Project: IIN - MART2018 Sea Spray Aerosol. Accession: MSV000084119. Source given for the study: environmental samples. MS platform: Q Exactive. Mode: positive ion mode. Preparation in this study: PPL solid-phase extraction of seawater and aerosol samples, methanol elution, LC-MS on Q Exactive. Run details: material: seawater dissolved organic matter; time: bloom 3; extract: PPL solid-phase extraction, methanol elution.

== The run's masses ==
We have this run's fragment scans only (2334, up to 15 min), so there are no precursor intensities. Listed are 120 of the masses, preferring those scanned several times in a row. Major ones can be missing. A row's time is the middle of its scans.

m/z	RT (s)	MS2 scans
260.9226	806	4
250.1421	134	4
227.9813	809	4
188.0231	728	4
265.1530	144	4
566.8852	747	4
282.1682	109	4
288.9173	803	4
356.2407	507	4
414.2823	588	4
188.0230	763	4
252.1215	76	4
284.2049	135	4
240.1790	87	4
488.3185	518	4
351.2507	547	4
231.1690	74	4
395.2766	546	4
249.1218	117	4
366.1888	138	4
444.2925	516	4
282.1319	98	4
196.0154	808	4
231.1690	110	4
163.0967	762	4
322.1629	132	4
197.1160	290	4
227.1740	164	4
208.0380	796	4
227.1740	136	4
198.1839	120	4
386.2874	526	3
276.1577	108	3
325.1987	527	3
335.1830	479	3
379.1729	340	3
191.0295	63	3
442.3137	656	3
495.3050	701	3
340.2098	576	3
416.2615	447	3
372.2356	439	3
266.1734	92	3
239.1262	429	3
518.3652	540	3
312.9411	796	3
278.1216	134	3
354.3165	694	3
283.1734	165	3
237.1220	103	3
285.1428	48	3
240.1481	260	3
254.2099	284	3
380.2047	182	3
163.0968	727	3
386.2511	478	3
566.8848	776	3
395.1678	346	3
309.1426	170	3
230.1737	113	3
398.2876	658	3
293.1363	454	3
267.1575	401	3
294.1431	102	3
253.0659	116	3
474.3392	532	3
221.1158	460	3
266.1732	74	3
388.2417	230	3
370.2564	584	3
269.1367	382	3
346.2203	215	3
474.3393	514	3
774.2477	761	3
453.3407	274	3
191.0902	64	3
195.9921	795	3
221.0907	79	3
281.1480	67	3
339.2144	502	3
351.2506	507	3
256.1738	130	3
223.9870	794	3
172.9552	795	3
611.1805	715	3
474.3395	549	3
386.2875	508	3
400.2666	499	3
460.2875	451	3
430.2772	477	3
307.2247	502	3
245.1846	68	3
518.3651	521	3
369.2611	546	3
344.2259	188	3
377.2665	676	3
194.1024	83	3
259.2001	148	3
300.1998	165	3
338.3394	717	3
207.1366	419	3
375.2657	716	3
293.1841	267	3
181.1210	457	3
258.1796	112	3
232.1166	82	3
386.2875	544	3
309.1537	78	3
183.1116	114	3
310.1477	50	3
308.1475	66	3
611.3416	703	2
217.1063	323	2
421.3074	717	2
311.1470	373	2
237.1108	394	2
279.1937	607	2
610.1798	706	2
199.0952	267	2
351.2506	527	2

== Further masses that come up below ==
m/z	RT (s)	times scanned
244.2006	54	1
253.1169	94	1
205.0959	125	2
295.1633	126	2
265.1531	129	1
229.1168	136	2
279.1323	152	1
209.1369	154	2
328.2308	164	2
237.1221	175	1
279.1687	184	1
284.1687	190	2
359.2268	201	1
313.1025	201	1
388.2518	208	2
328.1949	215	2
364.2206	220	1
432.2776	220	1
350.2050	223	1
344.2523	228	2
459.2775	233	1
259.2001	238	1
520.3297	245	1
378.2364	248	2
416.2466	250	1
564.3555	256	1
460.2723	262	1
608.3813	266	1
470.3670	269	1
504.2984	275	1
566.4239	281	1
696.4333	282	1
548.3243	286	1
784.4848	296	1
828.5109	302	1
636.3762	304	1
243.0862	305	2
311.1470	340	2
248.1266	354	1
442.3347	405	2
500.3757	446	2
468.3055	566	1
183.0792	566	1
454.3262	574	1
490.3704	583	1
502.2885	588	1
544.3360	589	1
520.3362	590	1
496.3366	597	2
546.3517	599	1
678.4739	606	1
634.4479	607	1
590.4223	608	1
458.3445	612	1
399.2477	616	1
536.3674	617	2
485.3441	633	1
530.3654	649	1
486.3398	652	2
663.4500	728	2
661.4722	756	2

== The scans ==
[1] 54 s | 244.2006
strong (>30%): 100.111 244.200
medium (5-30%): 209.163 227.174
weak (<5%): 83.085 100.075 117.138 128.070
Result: Tentatively N'-(6-aminohexyl)hexanediamide, NCCCCCCNC(=O)CCCCC(N)=O (C12H25N3O2, [M+H]+). (p = 0.52).
Chance of each structure for C12H25N3O2 [M+H]+:
- N'-(6-aminohexyl)hexanediamide, NCCCCCCNC(=O)CCCCC(N)=O (0.52)
- not listed (0.48)
Peak assignments:
- 244.200: C12H26N3O2+ precursor
- 227.174: C12H23N2O2+
- 209.163: C12H21N2O+
- 128.070: C6H10NO2+
- 117.138: C6H17N2+
- 100.111: C6H14N+

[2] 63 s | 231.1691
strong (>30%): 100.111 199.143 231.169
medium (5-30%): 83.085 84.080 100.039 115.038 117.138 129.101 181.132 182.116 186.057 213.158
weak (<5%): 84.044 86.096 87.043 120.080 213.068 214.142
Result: Tentatively methyl 4-(6-aminohexylamino)-4-oxobutanoate, COC(=O)CCC(=O)NCCCCCCN (C11H22N2O3, [M+H]+). (p = 0.55). Class: Fatty Acyls.
Chance of each structure for C11H22N2O3 [M+H]+:
- methyl 4-(6-aminohexylamino)-4-oxobutanoate, COC(=O)CCC(=O)NCCCCCCN (0.55)
- 5-(6-aminohexylamino)-5-oxopentanoic acid, NCCCCCCNC(=O)CCCC(=O)O (0.06)
- not listed (0.39)
Peak assignments:
- 231.169: C11H23N2O3+ precursor
- 214.142: C11H20NO3+
- 213.158: C11H21N2O2+
- 199.143: C10H19N2O2+
- 182.116: C10H16NO2+
- 181.132: C10H17N2O+
- 129.101: C6H13N2O+
- 117.138: C6H17N2+
- 115.038: C5H7O3+
- 100.111: C6H14N+
- 100.039: C4H6NO2+
- 87.043: C4H7O2+
- 86.096: C5H12N+
- 84.080: C5H10N+
- 83.085: C6H11+

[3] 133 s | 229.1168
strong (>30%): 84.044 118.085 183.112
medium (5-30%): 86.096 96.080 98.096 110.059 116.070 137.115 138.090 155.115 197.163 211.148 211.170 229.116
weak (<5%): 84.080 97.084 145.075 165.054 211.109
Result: [M+H]+ of C10H16N2O4. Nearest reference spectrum Pyroglutamylvaline, CC(C)C(NC(=O)C1CCC(=O)N1)C(=O)O; the fit is partial, so an isomer is as likely. Class: Organic acids and derivatives / Carboxylic acids and derivatives.
Peak assignments:
- 229.116: C10H17N2O4+ precursor
- 183.112: C9H15N2O2+
- 138.090: C8H12NO+
- 118.085: C5H12NO2+
- 116.070: C5H10NO2+
- 86.096: C5H12N+
- 84.044: C4H6NO+

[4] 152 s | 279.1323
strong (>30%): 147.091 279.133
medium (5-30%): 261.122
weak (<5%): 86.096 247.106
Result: Likely alpha-ribazole, Cc1cc2ncn(C3OC(CO)C(O)C3O)c2cc1C (C14H18N2O4, [M+H]+). (p = 0.80). Class: Nucleoside and nucleotide analogues.
Chance of each structure for C14H18N2O4 [M+H]+:
- alpha-ribazole, Cc1cc2ncn(C3OC(CO)C(O)C3O)c2cc1C (0.80)
- not listed (0.20)
Peak assignments:
- 279.133: C14H19N2O4+ precursor
- 261.122: C14H17N2O3+
- 247.106: C13H15N2O3+
- 147.091: C9H11N2+ (*n1cnc2cc(C)c(C)cc21)
- 86.096: C5H12N+

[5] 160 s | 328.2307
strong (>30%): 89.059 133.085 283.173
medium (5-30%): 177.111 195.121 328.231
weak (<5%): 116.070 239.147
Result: Tentatively CCOCCOCCOCCOCCOCCOCCO (C14H30O7, [M+NH4]+). (p = 0.63).
Chance of each structure for C14H30O7 [M+NH4]+:
- CCOCCOCCOCCOCCOCCOCCO (0.63)
- not listed (0.37)
Peak assignments:
- 328.231: C14H34NO7+ precursor
- 283.173: C12H27O7+
- 239.147: C10H23O6+
- 195.121: C8H19O5+
- 177.111: C8H17O4+
- 133.085: C6H13O3+
- 89.059: C4H9O2+

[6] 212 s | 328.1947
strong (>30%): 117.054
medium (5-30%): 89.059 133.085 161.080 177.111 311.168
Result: Likely COC(=O)COCCOCCOCCOCCOCCO (C13H26O8, [M+NH4]+). (p = 0.73). Class: Carboxylic acids and derivatives.
Chance of each structure for C13H26O8 [M+NH4]+:
- COC(=O)COCCOCCOCCOCCOCCO (0.73)
- not listed (0.27)
Peak assignments:
- 311.168: C13H27O8+
- 177.111: C8H17O4+ (*CCOCCOCCOCCO)
- 161.080: C7H13O4+
- 133.085: C6H13O3+ (*CCOCCOCCO)
- 117.054: C5H9O3+
- 89.059: C4H9O2+ (*CCOCCO)

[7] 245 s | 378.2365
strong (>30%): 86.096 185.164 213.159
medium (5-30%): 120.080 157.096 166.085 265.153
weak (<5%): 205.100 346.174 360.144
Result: [M+H]+ of C20H31N3O4; a weak lead is Ile-Val-Phe, CCC(C)C(N)C(=O)NC(C(=O)NC(Cc1ccccc1)C(=O)O)C(C)C or something close to it. (p = 0.52). Class: Polypeptides.
Chance of each structure for C20H31N3O4 [M+H]+:
- Ile-Val-Phe, CCC(C)C(N)C(=O)NC(C(=O)NC(Cc1ccccc1)C(=O)O)C(C)C (0.13)
- Leu-Val-Phe, CC(C)CC(N)C(=O)NC(C(=O)NC(Cc1ccccc1)C(=O)O)C(C)C (0.10)
- Val-Leu-Phe, CC(C)CC(NC(=O)C(N)C(C)C)C(=O)NC(Cc1ccccc1)C(=O)O (0.07)
- Val-Ile-Phe, CCC(C)C(NC(=O)C(N)C(C)C)C(=O)NC(Cc1ccccc1)C(=O)O (0.06)
- not listed (0.64)
Peak assignments:
- 265.153: C14H21N2O3+
- 213.159: C11H21N2O2+
- 205.100: C16H13+
- 185.164: C10H21N2O+
- 166.085: C9H12NO2+
- 157.096: C7H13N2O2+
- 120.080: C8H10N+
- 86.096: C5H12N+

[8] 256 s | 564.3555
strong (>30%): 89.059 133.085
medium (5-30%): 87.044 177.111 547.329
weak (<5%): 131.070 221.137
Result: C24H50O13, seen as [M+NH4]+. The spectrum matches dodecaethylene glycol, C(COCCOCCOCCOCCOCCOCCOCCOCCOCCO)OCCOCCO (MSI level 2). Stereochemistry is not determined. Belongs to Organic oxygen compounds / Organooxygen compounds.
Peak assignments:
- 547.329: C24H51O13+
- 221.137: C10H21O5+ (*CCOCCOCCOCCOCCO)
- 177.111: C8H17O4+ (*CCOCCOCCOCCO)
- 133.085: C6H13O3+ (*CCOCCOCCO)
- 131.070: C6H11O3+
- 89.059: C4H9O2+ (*CCOCCO)
- 87.044: C4H7O2+

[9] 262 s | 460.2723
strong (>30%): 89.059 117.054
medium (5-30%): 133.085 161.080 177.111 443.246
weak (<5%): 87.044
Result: Likely COC(=O)COCCOCCOCCOCCOCCOCCOCCOCCO (C19H38O11, [M+NH4]+). (p = 0.74). Class: Carboxylic acids and derivatives.
Chance of each structure for C19H38O11 [M+NH4]+:
- COC(=O)COCCOCCOCCOCCOCCOCCOCCOCCO (0.74)
- O=C(O)CCOCCOCCOCCOCCOCCOCCOCCOCCO (0.05)
- not listed (0.21)
Peak assignments:
- 443.246: C19H39O11+
- 177.111: C8H17O4+ (*CCOCCOCCOCCO)
- 161.080: C7H13O4+
- 133.085: C6H13O3+ (*CCOCCOCCO)
- 117.054: C5H9O3+
- 89.059: C4H9O2+ (*CCOCCO)

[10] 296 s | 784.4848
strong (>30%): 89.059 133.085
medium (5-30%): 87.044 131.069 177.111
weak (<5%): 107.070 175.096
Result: Likely HO-PEG17-OH, OCCOCCOCCOCCOCCOCCOCCOCCOCCOCCOCCOCCOCCOCCOCCOCCOCCO (C34H70O18, [M+NH4]+). (p = 0.87). Class: Organooxygen compounds.
Chance of each structure for C34H70O18 [M+NH4]+:
- HO-PEG17-OH, OCCOCCOCCOCCOCCOCCOCCOCCOCCOCCOCCOCCOCCOCCOCCOCCOCCO (0.87)
- not listed (0.13)
Peak assignments:
- 177.111: C8H17O4+ (*CCOCCOCCOCCO)
- 133.085: C6H13O3+ (*CCOCCOCCO)
- 131.069: C6H11O3+
- 89.059: C4H9O2+ (*CCOCCO)
- 87.044: C4H7O2+

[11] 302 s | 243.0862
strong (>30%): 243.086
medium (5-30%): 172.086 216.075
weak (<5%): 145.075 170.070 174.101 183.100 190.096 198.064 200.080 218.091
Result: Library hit: lumichrome; C12H10N4O2; [M+H]+; c1c(C)c(C)cc2nc3c(=O)[nH]c(=O)[nH]c3nc12. Isomers are not excluded.
Peak assignments:
- 243.086: C12H11N4O2+ precursor
- 216.075: C11H10N3O2+
- 200.080: C11H10N3O+
- 198.064: C11H8N3O+
- 172.086: C10H10N3+

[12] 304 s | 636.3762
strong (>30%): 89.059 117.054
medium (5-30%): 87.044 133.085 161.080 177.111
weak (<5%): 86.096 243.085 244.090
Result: Likely COC(=O)COCCOCCOCCOCCOCCOCCOCCOCCOCCOCCOCCOCCO (C27H54O15, [M+NH4]+). (p = 0.73). Class: Carboxylic acids and derivatives.
Chance of each structure for C27H54O15 [M+NH4]+:
- COC(=O)COCCOCCOCCOCCOCCOCCOCCOCCOCCOCCOCCOCCO (0.73)
- O=C(O)CCOCCOCCOCCOCCOCCOCCOCCOCCOCCOCCOCCOCCO (0.06)
- not listed (0.21)
Peak assignments:
- 243.085: C11H15O6+
- 177.111: C8H17O4+ (*CCOCCOCCOCCO)
- 161.080: C7H13O4+
- 133.085: C6H13O3+ (*CCOCCOCCO)
- 117.054: C5H9O3+
- 89.059: C4H9O2+ (*CCOCCO)
- 87.044: C4H7O2+

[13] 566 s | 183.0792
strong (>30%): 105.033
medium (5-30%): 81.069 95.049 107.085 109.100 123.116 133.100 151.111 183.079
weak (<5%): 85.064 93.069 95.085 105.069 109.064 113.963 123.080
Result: Likely Benzophenone, O=C(c1ccccc1)c1ccccc1 (C13H10O, [M+H]+). (p = 0.83). Class: Benzene and substituted derivatives.
Chance of each structure for C13H10O [M+H]+:
- Benzophenone, O=C(c1ccccc1)c1ccccc1 (0.83)
- not listed (0.17)
Peak assignments:
- 183.079: C13H11O+ precursor
- 105.033: C7H5O+ benzoyl
- 95.049: C6H7O+

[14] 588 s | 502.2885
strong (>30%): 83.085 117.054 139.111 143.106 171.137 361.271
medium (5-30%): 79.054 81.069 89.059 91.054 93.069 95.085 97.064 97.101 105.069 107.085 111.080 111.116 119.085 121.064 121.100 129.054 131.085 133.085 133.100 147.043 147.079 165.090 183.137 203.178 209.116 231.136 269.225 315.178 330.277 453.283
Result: lysophosphatidylethanolamine; LPE 20:4; C25H44NO7P; [M+H]+. The chain is known only by its carbons and double bonds.
Peak assignments:
- 361.271: C23H37O3+
- 330.277: C22H36NO+
- 269.225: C20H29+
- 231.136: C15H19O2+
- 209.116: C12H17O3+
- 203.178: C15H23+
- 183.137: C11H19O2+
- 171.137: C10H19O2+
- 165.090: C10H13O2+
- 147.079: C10H11O+
- 147.043: C9H7O2+
- 143.106: C8H15O2+
- 139.111: C9H15O+
- 133.100: C10H13+
- 131.085: C10H11+
- 129.054: C6H9O3+
- 121.100: C9H13+
- 121.064: C8H9O+
- 119.085: C9H11+
- 117.054: C5H9O3+
- 111.116: C8H15+
- 111.080: C7H11O+
- 107.085: C8H11+
- 105.069: C8H9+
- 97.101: C7H13+
- 97.064: C6H9O+
- 95.085: C7H11+
- 93.069: C7H9+
- 91.054: C7H7+
- 83.085: C6H11+
- 81.069: C6H9+
- 79.054: C6H7+

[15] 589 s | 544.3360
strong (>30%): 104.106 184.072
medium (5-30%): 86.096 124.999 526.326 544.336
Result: Lipid: LPC 20:4 (C28H50NO7P, [M+H]+).
Peak assignments:
- 544.336: C28H51NO7P+ precursor
- 526.326: C28H49NO6P+
- 184.072: C5H15NO4P+
- 124.999: C2H6O4P+
- 104.106: C5H14NO+
- 86.096: C5H12N+

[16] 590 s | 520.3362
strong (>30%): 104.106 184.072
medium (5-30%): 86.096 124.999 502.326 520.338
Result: Fragments are those of a lysophosphatidylcholine. Mass fits LPC 18:2, C26H50NO7P, as [M+H]+. Double-bond position and branching are not determined.
Peak assignments:
- 520.338: C26H51NO7P+ precursor
- 502.326: C26H49NO6P+
- 184.072: C5H15NO4P+
- 124.999: C2H6O4P+
- 104.106: C5H14NO+
- 86.096: C5H12N+

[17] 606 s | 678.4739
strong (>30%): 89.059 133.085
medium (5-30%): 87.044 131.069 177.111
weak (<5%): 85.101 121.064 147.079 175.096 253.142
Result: [M+NH4]+ of C35H64O11; a weak lead is CCCCCCCCCc1ccc(OCCOCCOCCOCCOCCOCCOCCOCCOCCOCCO)cc1 or something close to it. (p = 0.52).
Chance of each structure for C35H64O11 [M+NH4]+:
- CCCCCCCCCc1ccc(OCCOCCOCCOCCOCCOCCOCCOCCOCCOCCO)cc1 (0.17)
- CCCCCCC(C)(C)c1ccc(OCCOCCOCCOCCOCCOCCOCCOCCOCCOCCO)cc1 (0.14)
- CC(C)CC(C)CC(C)c1ccc(OCCOCCOCCOCCOCCOCCOCCOCCOCCOCCO)cc1 (0.06)
- not listed (0.63)
Peak assignments:
- 177.111: C8H17O4+
- 147.079: C10H11O+
- 133.085: C6H13O3+
- 131.069: C6H11O3+
- 89.059: C4H9O2+
- 87.044: C4H7O2+
- 85.101: C6H13+

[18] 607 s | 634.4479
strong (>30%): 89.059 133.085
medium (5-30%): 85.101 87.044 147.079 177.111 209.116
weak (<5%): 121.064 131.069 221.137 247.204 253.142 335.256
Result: Tentative: Nonoxynol-9 (C33H60O10, [M+NH4]+), CCCCCCCCCc1ccc(OCCOCCOCCOCCOCCOCCOCCOCCOCCO)cc1, or a close isomer. Compound class: Benzenoids / Phenol ethers.
Peak assignments:
- 335.256: C21H35O3+
- 247.204: C17H27O+
- 221.137: C10H21O5+
- 209.116: C12H17O3+
- 177.111: C8H17O4+
- 147.079: C10H11O+
- 133.085: C6H13O3+
- 131.069: C6H11O3+
- 121.064: C8H9O+
- 89.059: C4H9O2+
- 87.044: C4H7O2+
- 85.101: C6H13+

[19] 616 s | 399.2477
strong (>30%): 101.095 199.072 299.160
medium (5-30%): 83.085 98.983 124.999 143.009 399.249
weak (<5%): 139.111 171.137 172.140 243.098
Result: [M+H]+ of Tri(butoxyethyl)phosphate (C18H39O7P); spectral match. CCCCOCCOP(=O)(OCCOCCCC)OCCOCCCC. Class: Organic acids and derivatives / Organic phosphoric acids and derivatives.
Peak assignments:
- 399.249: C18H40O7P+ precursor
- 299.160: C12H28O6P+ (*OP(=O)(OCCOCCCC)OCCOCCCC)
- 243.098: C8H20O6P+
- 199.072: C6H16O5P+
- 143.009: C2H8O5P+
- 124.999: C2H6O4P+
- 101.095: C6H13O+ (*CCOCCCC)
- 98.983: H4O4P+
- 83.085: C6H11+

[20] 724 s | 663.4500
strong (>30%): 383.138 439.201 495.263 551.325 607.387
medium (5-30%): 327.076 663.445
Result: Tris(2,4-di-tert-butylphenyl)phosphate, C42H63O4P, [M+H]+, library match (level 2). SMILES O(c1ccc(C(C)(C)C)cc1C(C)(C)C)P(=O)(Oc1ccc(C(C)(C)C)cc1C(C)(C)C)Oc1ccc(C(C)(C)C)cc1C(C)(C)C. Belongs to Organic acids and derivatives > Organic phosphoric acids and derivatives.
Peak assignments:
- 663.445: C42H64O4P+ precursor
- 607.387: C38H56O4P+
- 551.325: C34H48O4P+
- 495.263: C30H40O4P+
- 439.201: C26H32O4P+
- 383.138: C22H24O4P+

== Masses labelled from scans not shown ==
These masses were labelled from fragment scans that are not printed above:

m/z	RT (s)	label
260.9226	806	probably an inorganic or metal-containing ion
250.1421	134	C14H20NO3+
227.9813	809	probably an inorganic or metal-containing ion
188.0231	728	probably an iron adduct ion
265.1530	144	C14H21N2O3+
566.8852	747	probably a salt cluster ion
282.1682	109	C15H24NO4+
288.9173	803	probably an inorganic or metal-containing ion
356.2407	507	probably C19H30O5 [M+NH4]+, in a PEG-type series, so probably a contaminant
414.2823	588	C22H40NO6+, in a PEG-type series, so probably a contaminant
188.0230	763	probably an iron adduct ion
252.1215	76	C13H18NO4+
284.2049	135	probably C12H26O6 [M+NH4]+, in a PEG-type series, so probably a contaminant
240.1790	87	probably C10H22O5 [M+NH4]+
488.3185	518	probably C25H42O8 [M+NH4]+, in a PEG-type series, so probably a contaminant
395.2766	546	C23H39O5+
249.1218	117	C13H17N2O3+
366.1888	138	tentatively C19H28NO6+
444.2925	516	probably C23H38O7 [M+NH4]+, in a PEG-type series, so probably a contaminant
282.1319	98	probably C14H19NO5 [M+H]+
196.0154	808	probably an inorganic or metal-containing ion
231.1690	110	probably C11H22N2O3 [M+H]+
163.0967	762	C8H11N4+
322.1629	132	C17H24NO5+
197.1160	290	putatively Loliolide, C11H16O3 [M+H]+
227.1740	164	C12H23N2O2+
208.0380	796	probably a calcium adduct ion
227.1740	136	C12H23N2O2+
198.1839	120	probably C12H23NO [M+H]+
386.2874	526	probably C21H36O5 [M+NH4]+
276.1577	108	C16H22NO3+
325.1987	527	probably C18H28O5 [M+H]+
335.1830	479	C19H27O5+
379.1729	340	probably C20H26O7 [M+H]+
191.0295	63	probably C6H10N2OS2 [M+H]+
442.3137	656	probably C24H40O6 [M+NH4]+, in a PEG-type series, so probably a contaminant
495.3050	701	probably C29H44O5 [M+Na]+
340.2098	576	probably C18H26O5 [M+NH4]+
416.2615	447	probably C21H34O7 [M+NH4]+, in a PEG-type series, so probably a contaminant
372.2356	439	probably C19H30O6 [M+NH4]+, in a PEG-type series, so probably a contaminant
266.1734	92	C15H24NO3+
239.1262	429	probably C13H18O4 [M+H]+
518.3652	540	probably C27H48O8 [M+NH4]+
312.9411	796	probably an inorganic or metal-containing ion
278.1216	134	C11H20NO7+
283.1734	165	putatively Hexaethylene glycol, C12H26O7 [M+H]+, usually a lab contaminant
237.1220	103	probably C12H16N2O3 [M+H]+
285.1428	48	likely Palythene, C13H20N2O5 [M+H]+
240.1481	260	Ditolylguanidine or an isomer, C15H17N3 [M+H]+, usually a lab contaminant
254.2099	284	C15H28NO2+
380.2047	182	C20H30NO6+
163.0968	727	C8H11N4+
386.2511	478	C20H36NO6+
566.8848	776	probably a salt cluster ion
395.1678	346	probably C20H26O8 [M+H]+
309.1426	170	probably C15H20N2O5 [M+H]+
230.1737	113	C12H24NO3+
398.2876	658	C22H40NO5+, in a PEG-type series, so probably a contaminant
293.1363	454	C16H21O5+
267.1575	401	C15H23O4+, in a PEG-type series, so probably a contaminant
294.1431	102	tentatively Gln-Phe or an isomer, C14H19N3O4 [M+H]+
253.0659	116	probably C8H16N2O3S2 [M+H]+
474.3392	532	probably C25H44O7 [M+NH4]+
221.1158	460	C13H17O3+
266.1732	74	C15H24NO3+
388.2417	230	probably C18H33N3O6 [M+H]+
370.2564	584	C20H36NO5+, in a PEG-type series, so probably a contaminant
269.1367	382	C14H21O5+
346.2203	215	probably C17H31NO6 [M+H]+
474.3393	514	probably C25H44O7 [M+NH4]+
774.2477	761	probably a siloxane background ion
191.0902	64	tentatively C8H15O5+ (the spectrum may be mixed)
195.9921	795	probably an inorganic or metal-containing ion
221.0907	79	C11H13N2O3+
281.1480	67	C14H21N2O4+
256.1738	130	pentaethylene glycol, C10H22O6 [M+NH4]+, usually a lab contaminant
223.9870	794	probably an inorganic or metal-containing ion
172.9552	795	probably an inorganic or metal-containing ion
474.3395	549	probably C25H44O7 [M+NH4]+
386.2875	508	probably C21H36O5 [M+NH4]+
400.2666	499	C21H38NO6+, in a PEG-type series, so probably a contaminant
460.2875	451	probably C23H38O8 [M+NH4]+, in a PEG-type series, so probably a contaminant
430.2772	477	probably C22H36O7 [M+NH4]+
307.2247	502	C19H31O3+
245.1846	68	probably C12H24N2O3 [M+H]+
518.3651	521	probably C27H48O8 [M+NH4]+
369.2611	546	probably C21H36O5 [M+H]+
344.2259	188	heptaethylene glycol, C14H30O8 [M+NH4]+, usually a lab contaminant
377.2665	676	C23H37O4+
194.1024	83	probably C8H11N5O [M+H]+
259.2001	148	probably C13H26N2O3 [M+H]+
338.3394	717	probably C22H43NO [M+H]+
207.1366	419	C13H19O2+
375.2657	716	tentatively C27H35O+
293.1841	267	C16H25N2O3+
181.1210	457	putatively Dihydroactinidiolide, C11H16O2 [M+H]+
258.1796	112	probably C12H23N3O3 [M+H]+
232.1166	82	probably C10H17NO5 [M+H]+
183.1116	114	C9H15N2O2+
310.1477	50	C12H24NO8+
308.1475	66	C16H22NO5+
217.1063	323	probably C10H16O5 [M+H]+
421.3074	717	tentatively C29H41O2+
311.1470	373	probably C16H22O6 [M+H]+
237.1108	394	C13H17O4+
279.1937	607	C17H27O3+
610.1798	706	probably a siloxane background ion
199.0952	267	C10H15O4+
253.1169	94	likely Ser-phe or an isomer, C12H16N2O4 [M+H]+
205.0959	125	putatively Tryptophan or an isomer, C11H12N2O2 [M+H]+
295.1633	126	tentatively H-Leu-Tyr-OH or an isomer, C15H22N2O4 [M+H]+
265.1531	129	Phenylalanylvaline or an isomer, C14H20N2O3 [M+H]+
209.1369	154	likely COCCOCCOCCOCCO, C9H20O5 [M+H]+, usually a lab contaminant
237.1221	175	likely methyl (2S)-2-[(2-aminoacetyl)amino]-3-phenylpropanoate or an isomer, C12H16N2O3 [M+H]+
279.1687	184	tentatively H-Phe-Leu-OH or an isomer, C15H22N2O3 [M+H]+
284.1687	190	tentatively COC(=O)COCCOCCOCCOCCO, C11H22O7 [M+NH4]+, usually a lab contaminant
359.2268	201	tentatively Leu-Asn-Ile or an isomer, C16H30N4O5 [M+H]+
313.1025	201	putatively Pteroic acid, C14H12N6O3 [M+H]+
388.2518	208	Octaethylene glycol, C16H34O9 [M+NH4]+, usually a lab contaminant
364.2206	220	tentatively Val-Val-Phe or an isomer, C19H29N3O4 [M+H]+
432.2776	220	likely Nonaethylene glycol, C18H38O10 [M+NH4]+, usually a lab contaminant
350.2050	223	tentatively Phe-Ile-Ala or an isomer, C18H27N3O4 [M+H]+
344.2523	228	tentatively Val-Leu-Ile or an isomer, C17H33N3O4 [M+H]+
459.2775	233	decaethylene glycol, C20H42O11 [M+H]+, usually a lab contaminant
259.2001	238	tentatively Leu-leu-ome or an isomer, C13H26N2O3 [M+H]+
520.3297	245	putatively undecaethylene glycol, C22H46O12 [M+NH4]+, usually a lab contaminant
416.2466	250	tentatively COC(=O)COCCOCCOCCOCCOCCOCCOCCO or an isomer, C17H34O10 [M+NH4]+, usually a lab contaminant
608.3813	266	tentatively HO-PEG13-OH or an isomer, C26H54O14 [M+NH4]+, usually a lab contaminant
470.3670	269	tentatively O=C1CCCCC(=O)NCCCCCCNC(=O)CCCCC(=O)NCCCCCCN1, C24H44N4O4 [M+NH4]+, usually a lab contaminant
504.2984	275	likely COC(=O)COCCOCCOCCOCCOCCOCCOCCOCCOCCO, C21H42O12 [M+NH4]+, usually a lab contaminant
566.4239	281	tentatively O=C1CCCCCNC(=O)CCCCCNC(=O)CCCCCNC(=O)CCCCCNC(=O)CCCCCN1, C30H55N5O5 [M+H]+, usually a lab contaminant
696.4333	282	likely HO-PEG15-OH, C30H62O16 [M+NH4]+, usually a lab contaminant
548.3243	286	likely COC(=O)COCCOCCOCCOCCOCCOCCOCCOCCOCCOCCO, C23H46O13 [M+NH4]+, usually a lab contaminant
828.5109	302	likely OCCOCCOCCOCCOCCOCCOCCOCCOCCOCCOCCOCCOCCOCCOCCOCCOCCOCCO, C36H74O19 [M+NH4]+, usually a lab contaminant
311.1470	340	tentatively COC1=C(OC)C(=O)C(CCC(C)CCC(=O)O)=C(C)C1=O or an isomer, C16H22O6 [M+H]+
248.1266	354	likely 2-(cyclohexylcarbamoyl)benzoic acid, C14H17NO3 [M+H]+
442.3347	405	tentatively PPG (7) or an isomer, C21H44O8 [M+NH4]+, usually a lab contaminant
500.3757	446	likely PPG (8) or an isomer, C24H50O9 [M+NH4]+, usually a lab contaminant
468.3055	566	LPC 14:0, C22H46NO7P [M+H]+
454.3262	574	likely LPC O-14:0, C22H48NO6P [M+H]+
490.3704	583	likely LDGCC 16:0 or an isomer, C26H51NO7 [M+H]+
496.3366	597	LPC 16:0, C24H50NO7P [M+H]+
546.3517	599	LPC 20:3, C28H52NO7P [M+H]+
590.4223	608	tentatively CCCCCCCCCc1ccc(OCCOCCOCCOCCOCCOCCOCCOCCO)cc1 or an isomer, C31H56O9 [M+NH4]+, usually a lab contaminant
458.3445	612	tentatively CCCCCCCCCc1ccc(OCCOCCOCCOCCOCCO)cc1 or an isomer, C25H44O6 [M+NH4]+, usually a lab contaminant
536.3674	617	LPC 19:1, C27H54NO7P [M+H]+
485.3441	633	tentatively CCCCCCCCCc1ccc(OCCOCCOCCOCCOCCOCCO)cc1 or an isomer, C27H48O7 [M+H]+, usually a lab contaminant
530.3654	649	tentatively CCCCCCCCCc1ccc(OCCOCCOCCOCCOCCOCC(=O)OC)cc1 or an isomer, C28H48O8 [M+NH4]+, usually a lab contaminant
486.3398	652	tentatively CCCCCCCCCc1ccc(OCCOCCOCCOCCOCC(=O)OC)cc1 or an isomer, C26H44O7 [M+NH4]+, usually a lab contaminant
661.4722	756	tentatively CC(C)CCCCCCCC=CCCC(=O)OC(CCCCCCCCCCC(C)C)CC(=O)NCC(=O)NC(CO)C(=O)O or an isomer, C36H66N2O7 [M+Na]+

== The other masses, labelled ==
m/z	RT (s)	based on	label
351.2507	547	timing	probably [M+H-H2O]+ of the molecule that gives 369.2611 (C21H36O5)
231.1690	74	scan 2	tentatively methyl 4-(6-aminohexylamino)-4-oxobutanoate, C11H22N2O3 [M+H]+, usually a lab contaminant
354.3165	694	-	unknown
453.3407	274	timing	probably [M+H]+ of the molecule that gives 470.3670 (tentatively O=C1CCCCC(=O)NCCCCCCNC(=O)CCCCC(=O)NCCCCCCN1), usually a lab contaminant
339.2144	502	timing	probably [M+H]+ of the molecule that gives 356.2407 (C19H30O5), in a PEG-type series, so probably a contaminant
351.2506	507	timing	probably [M+H-H2O]+ of the molecule that gives 386.2875 (C21H36O5)
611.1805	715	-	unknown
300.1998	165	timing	probably [M+NH4]+ of the molecule that gives 283.1734 (putatively Hexaethylene glycol), usually a lab contaminant
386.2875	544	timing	probably [M+NH4]+ of the molecule that gives 369.2611 (C21H36O5)
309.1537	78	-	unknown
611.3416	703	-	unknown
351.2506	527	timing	probably [M+H-H2O]+ of the molecule that gives 386.2874 (C21H36O5)
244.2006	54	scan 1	tentatively N'-(6-aminohexyl)hexanediamide, C12H25N3O2 [M+H]+, usually a lab contaminant
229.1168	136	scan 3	tentatively Pyroglutamylvaline or an isomer, C10H16N2O4 [M+H]+
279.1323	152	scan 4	likely alpha-ribazole, C14H18N2O4 [M+H]+
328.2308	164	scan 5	tentatively CCOCCOCCOCCOCCOCCOCCO, C14H30O7 [M+NH4]+, usually a lab contaminant
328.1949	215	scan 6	likely COC(=O)COCCOCCOCCOCCOCCO, C13H26O8 [M+NH4]+, usually a lab contaminant
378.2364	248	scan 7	tentatively Ile-Val-Phe or an isomer, C20H31N3O4 [M+H]+
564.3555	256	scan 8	putatively dodecaethylene glycol, C24H50O13 [M+NH4]+, usually a lab contaminant
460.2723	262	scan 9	likely COC(=O)COCCOCCOCCOCCOCCOCCOCCOCCO, C19H38O11 [M+NH4]+, usually a lab contaminant
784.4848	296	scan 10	likely HO-PEG17-OH, C34H70O18 [M+NH4]+, usually a lab contaminant
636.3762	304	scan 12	likely COC(=O)COCCOCCOCCOCCOCCOCCOCCOCCOCCOCCOCCOCCO, C27H54O15 [M+NH4]+, usually a lab contaminant
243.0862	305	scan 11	putatively lumichrome, C12H10N4O2 [M+H]+
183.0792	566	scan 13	likely Benzophenone, C13H10O [M+H]+, usually a lab contaminant
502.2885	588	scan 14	LPE 20:4, C25H44NO7P [M+H]+
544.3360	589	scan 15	LPC 20:4, C28H50NO7P [M+H]+
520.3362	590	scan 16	LPC 18:2, C26H50NO7P [M+H]+
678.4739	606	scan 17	tentatively CCCCCCCCCc1ccc(OCCOCCOCCOCCOCCOCCOCCOCCOCCOCCO)cc1 or an isomer, C35H64O11 [M+NH4]+, usually a lab contaminant
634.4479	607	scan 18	tentatively Nonoxynol-9 or an isomer, C33H60O10 [M+NH4]+, usually a lab contaminant
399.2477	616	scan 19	putatively Tri(butoxyethyl)phosphate, C18H39O7P [M+H]+, usually a lab contaminant
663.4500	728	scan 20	putatively Tris(2,4-di-tert-butylphenyl)phosphate, C42H63O4P [M+H]+, usually a lab contaminant

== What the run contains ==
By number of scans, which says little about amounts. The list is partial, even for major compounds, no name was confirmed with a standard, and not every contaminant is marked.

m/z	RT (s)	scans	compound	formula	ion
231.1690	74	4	tentatively methyl 4-(6-aminohexylamino)-4-oxobutanoate, usually a lab contaminant	C11H22N2O3	[M+H]+
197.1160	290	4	putatively Loliolide	C11H16O3	[M+H]+
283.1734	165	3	putatively Hexaethylene glycol, usually a lab contaminant	C12H26O7	[M+H]+
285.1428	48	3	likely Palythene	C13H20N2O5	[M+H]+
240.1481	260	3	Ditolylguanidine or an isomer, usually a lab contaminant	C15H17N3	[M+H]+
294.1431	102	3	tentatively Gln-Phe or an isomer	C14H19N3O4	[M+H]+
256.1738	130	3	pentaethylene glycol, usually a lab contaminant	C10H22O6	[M+NH4]+
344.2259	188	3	heptaethylene glycol, usually a lab contaminant	C14H30O8	[M+NH4]+
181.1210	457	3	putatively Dihydroactinidiolide	C11H16O2	[M+H]+
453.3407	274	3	tentatively O=C1CCCCC(=O)NCCCCCCNC(=O)CCCCC(=O)NCCCCCCN1, usually a lab contaminant	C24H44N4O4	probably [M+H]+
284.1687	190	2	tentatively COC(=O)COCCOCCOCCOCCO, usually a lab contaminant	C11H22O7	[M+NH4]+
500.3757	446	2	likely PPG (8) or an isomer, usually a lab contaminant	C24H50O9	[M+NH4]+
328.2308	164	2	tentatively CCOCCOCCOCCOCCOCCOCCO, usually a lab contaminant	C14H30O7	[M+NH4]+
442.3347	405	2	tentatively PPG (7) or an isomer, usually a lab contaminant	C21H44O8	[M+NH4]+
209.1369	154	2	likely COCCOCCOCCOCCO, usually a lab contaminant	C9H20O5	[M+H]+
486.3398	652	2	tentatively CCCCCCCCCc1ccc(OCCOCCOCCOCCOCC(=O)OC)cc1 or an isomer, usually a lab contaminant	C26H44O7	[M+NH4]+
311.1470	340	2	tentatively COC1=C(OC)C(=O)C(CCC(C)CCC(=O)O)=C(C)C1=O or an isomer	C16H22O6	[M+H]+
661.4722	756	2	tentatively CC(C)CCCCCCCC=CCCC(=O)OC(CCCCCCCCCCC(C)C)CC(=O)NCC(=O)NC(CO)C(=O)O or an isomer	C36H66N2O7	[M+Na]+
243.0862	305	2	putatively lumichrome	C12H10N4O2	[M+H]+
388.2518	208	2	Octaethylene glycol, usually a lab contaminant	C16H34O9	[M+NH4]+
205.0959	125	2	putatively Tryptophan or an isomer	C11H12N2O2	[M+H]+
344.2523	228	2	tentatively Val-Leu-Ile or an isomer	C17H33N3O4	[M+H]+
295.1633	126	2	tentatively H-Leu-Tyr-OH or an isomer	C15H22N2O4	[M+H]+
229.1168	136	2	tentatively Pyroglutamylvaline or an isomer	C10H16N2O4	[M+H]+
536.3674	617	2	LPC 19:1	C27H54NO7P	[M+H]+
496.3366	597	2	LPC 16:0	C24H50NO7P	[M+H]+
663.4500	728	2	putatively Tris(2,4-di-tert-butylphenyl)phosphate, usually a lab contaminant	C42H63O4P	[M+H]+
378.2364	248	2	tentatively Ile-Val-Phe or an isomer	C20H31N3O4	[M+H]+
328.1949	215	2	likely COC(=O)COCCOCCOCCOCCOCCO, usually a lab contaminant	C13H26O8	[M+NH4]+
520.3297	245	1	putatively undecaethylene glycol, usually a lab contaminant	C22H46O12	[M+NH4]+
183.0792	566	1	likely Benzophenone, usually a lab contaminant	C13H10O	[M+H]+
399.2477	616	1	putatively Tri(butoxyethyl)phosphate, usually a lab contaminant	C18H39O7P	[M+H]+
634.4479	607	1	tentatively Nonoxynol-9 or an isomer, usually a lab contaminant	C33H60O10	[M+NH4]+
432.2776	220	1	likely Nonaethylene glycol, usually a lab contaminant	C18H38O10	[M+NH4]+
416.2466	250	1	tentatively COC(=O)COCCOCCOCCOCCOCCOCCOCCO or an isomer, usually a lab contaminant	C17H34O10	[M+NH4]+
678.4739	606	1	tentatively CCCCCCCCCc1ccc(OCCOCCOCCOCCOCCOCCOCCOCCOCCOCCO)cc1 or an isomer, usually a lab contaminant	C35H64O11	[M+NH4]+
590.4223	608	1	tentatively CCCCCCCCCc1ccc(OCCOCCOCCOCCOCCOCCOCCOCCO)cc1 or an isomer, usually a lab contaminant	C31H56O9	[M+NH4]+
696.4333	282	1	likely HO-PEG15-OH, usually a lab contaminant	C30H62O16	[M+NH4]+
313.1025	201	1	putatively Pteroic acid	C14H12N6O3	[M+H]+
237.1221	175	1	likely methyl (2S)-2-[(2-aminoacetyl)amino]-3-phenylpropanoate or an isomer	C12H16N2O3	[M+H]+
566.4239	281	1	tentatively O=C1CCCCCNC(=O)CCCCCNC(=O)CCCCCNC(=O)CCCCCNC(=O)CCCCCN1, usually a lab contaminant	C30H55N5O5	[M+H]+
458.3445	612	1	tentatively CCCCCCCCCc1ccc(OCCOCCOCCOCCOCCO)cc1 or an isomer, usually a lab contaminant	C25H44O6	[M+NH4]+
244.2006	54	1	tentatively N'-(6-aminohexyl)hexanediamide, usually a lab contaminant	C12H25N3O2	[M+H]+
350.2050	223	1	tentatively Phe-Ile-Ala or an isomer	C18H27N3O4	[M+H]+
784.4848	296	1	likely HO-PEG17-OH, usually a lab contaminant	C34H70O18	[M+NH4]+
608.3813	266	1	tentatively HO-PEG13-OH or an isomer, usually a lab contaminant	C26H54O14	[M+NH4]+
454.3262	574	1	likely LPC O-14:0	C22H48NO6P	[M+H]+
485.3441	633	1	tentatively CCCCCCCCCc1ccc(OCCOCCOCCOCCOCCOCCO)cc1 or an isomer, usually a lab contaminant	C27H48O7	[M+H]+
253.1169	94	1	likely Ser-phe or an isomer	C12H16N2O4	[M+H]+
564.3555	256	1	putatively dodecaethylene glycol, usually a lab contaminant	C24H50O13	[M+NH4]+
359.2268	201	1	tentatively Leu-Asn-Ile or an isomer	C16H30N4O5	[M+H]+
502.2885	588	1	LPE 20:4	C25H44NO7P	[M+H]+
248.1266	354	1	likely 2-(cyclohexylcarbamoyl)benzoic acid	C14H17NO3	[M+H]+
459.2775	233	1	decaethylene glycol, usually a lab contaminant	C20H42O11	[M+H]+
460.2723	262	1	likely COC(=O)COCCOCCOCCOCCOCCOCCOCCOCCO, usually a lab contaminant	C19H38O11	[M+NH4]+
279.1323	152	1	likely alpha-ribazole	C14H18N2O4	[M+H]+
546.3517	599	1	LPC 20:3	C28H52NO7P	[M+H]+
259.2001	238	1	tentatively Leu-leu-ome or an isomer	C13H26N2O3	[M+H]+
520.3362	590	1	LPC 18:2	C26H50NO7P	[M+H]+
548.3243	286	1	likely COC(=O)COCCOCCOCCOCCOCCOCCOCCOCCOCCOCCO, usually a lab contaminant	C23H46O13	[M+NH4]+
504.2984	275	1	likely COC(=O)COCCOCCOCCOCCOCCOCCOCCOCCOCCO, usually a lab contaminant	C21H42O12	[M+NH4]+
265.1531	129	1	Phenylalanylvaline or an isomer	C14H20N2O3	[M+H]+
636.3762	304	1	likely COC(=O)COCCOCCOCCOCCOCCOCCOCCOCCOCCOCCOCCOCCO, usually a lab contaminant	C27H54O15	[M+NH4]+
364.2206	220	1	tentatively Val-Val-Phe or an isomer	C19H29N3O4	[M+H]+
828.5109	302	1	likely OCCOCCOCCOCCOCCOCCOCCOCCOCCOCCOCCOCCOCCOCCOCCOCCOCCOCCO, usually a lab contaminant	C36H74O19	[M+NH4]+
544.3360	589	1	LPC 20:4	C28H50NO7P	[M+H]+
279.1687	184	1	tentatively H-Phe-Leu-OH or an isomer	C15H22N2O3	[M+H]+
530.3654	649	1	tentatively CCCCCCCCCc1ccc(OCCOCCOCCOCCOCCOCC(=O)OC)cc1 or an isomer, usually a lab contaminant	C28H48O8	[M+NH4]+
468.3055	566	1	LPC 14:0	C22H46NO7P	[M+H]+
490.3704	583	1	likely LDGCC 16:0 or an isomer	C26H51NO7	[M+H]+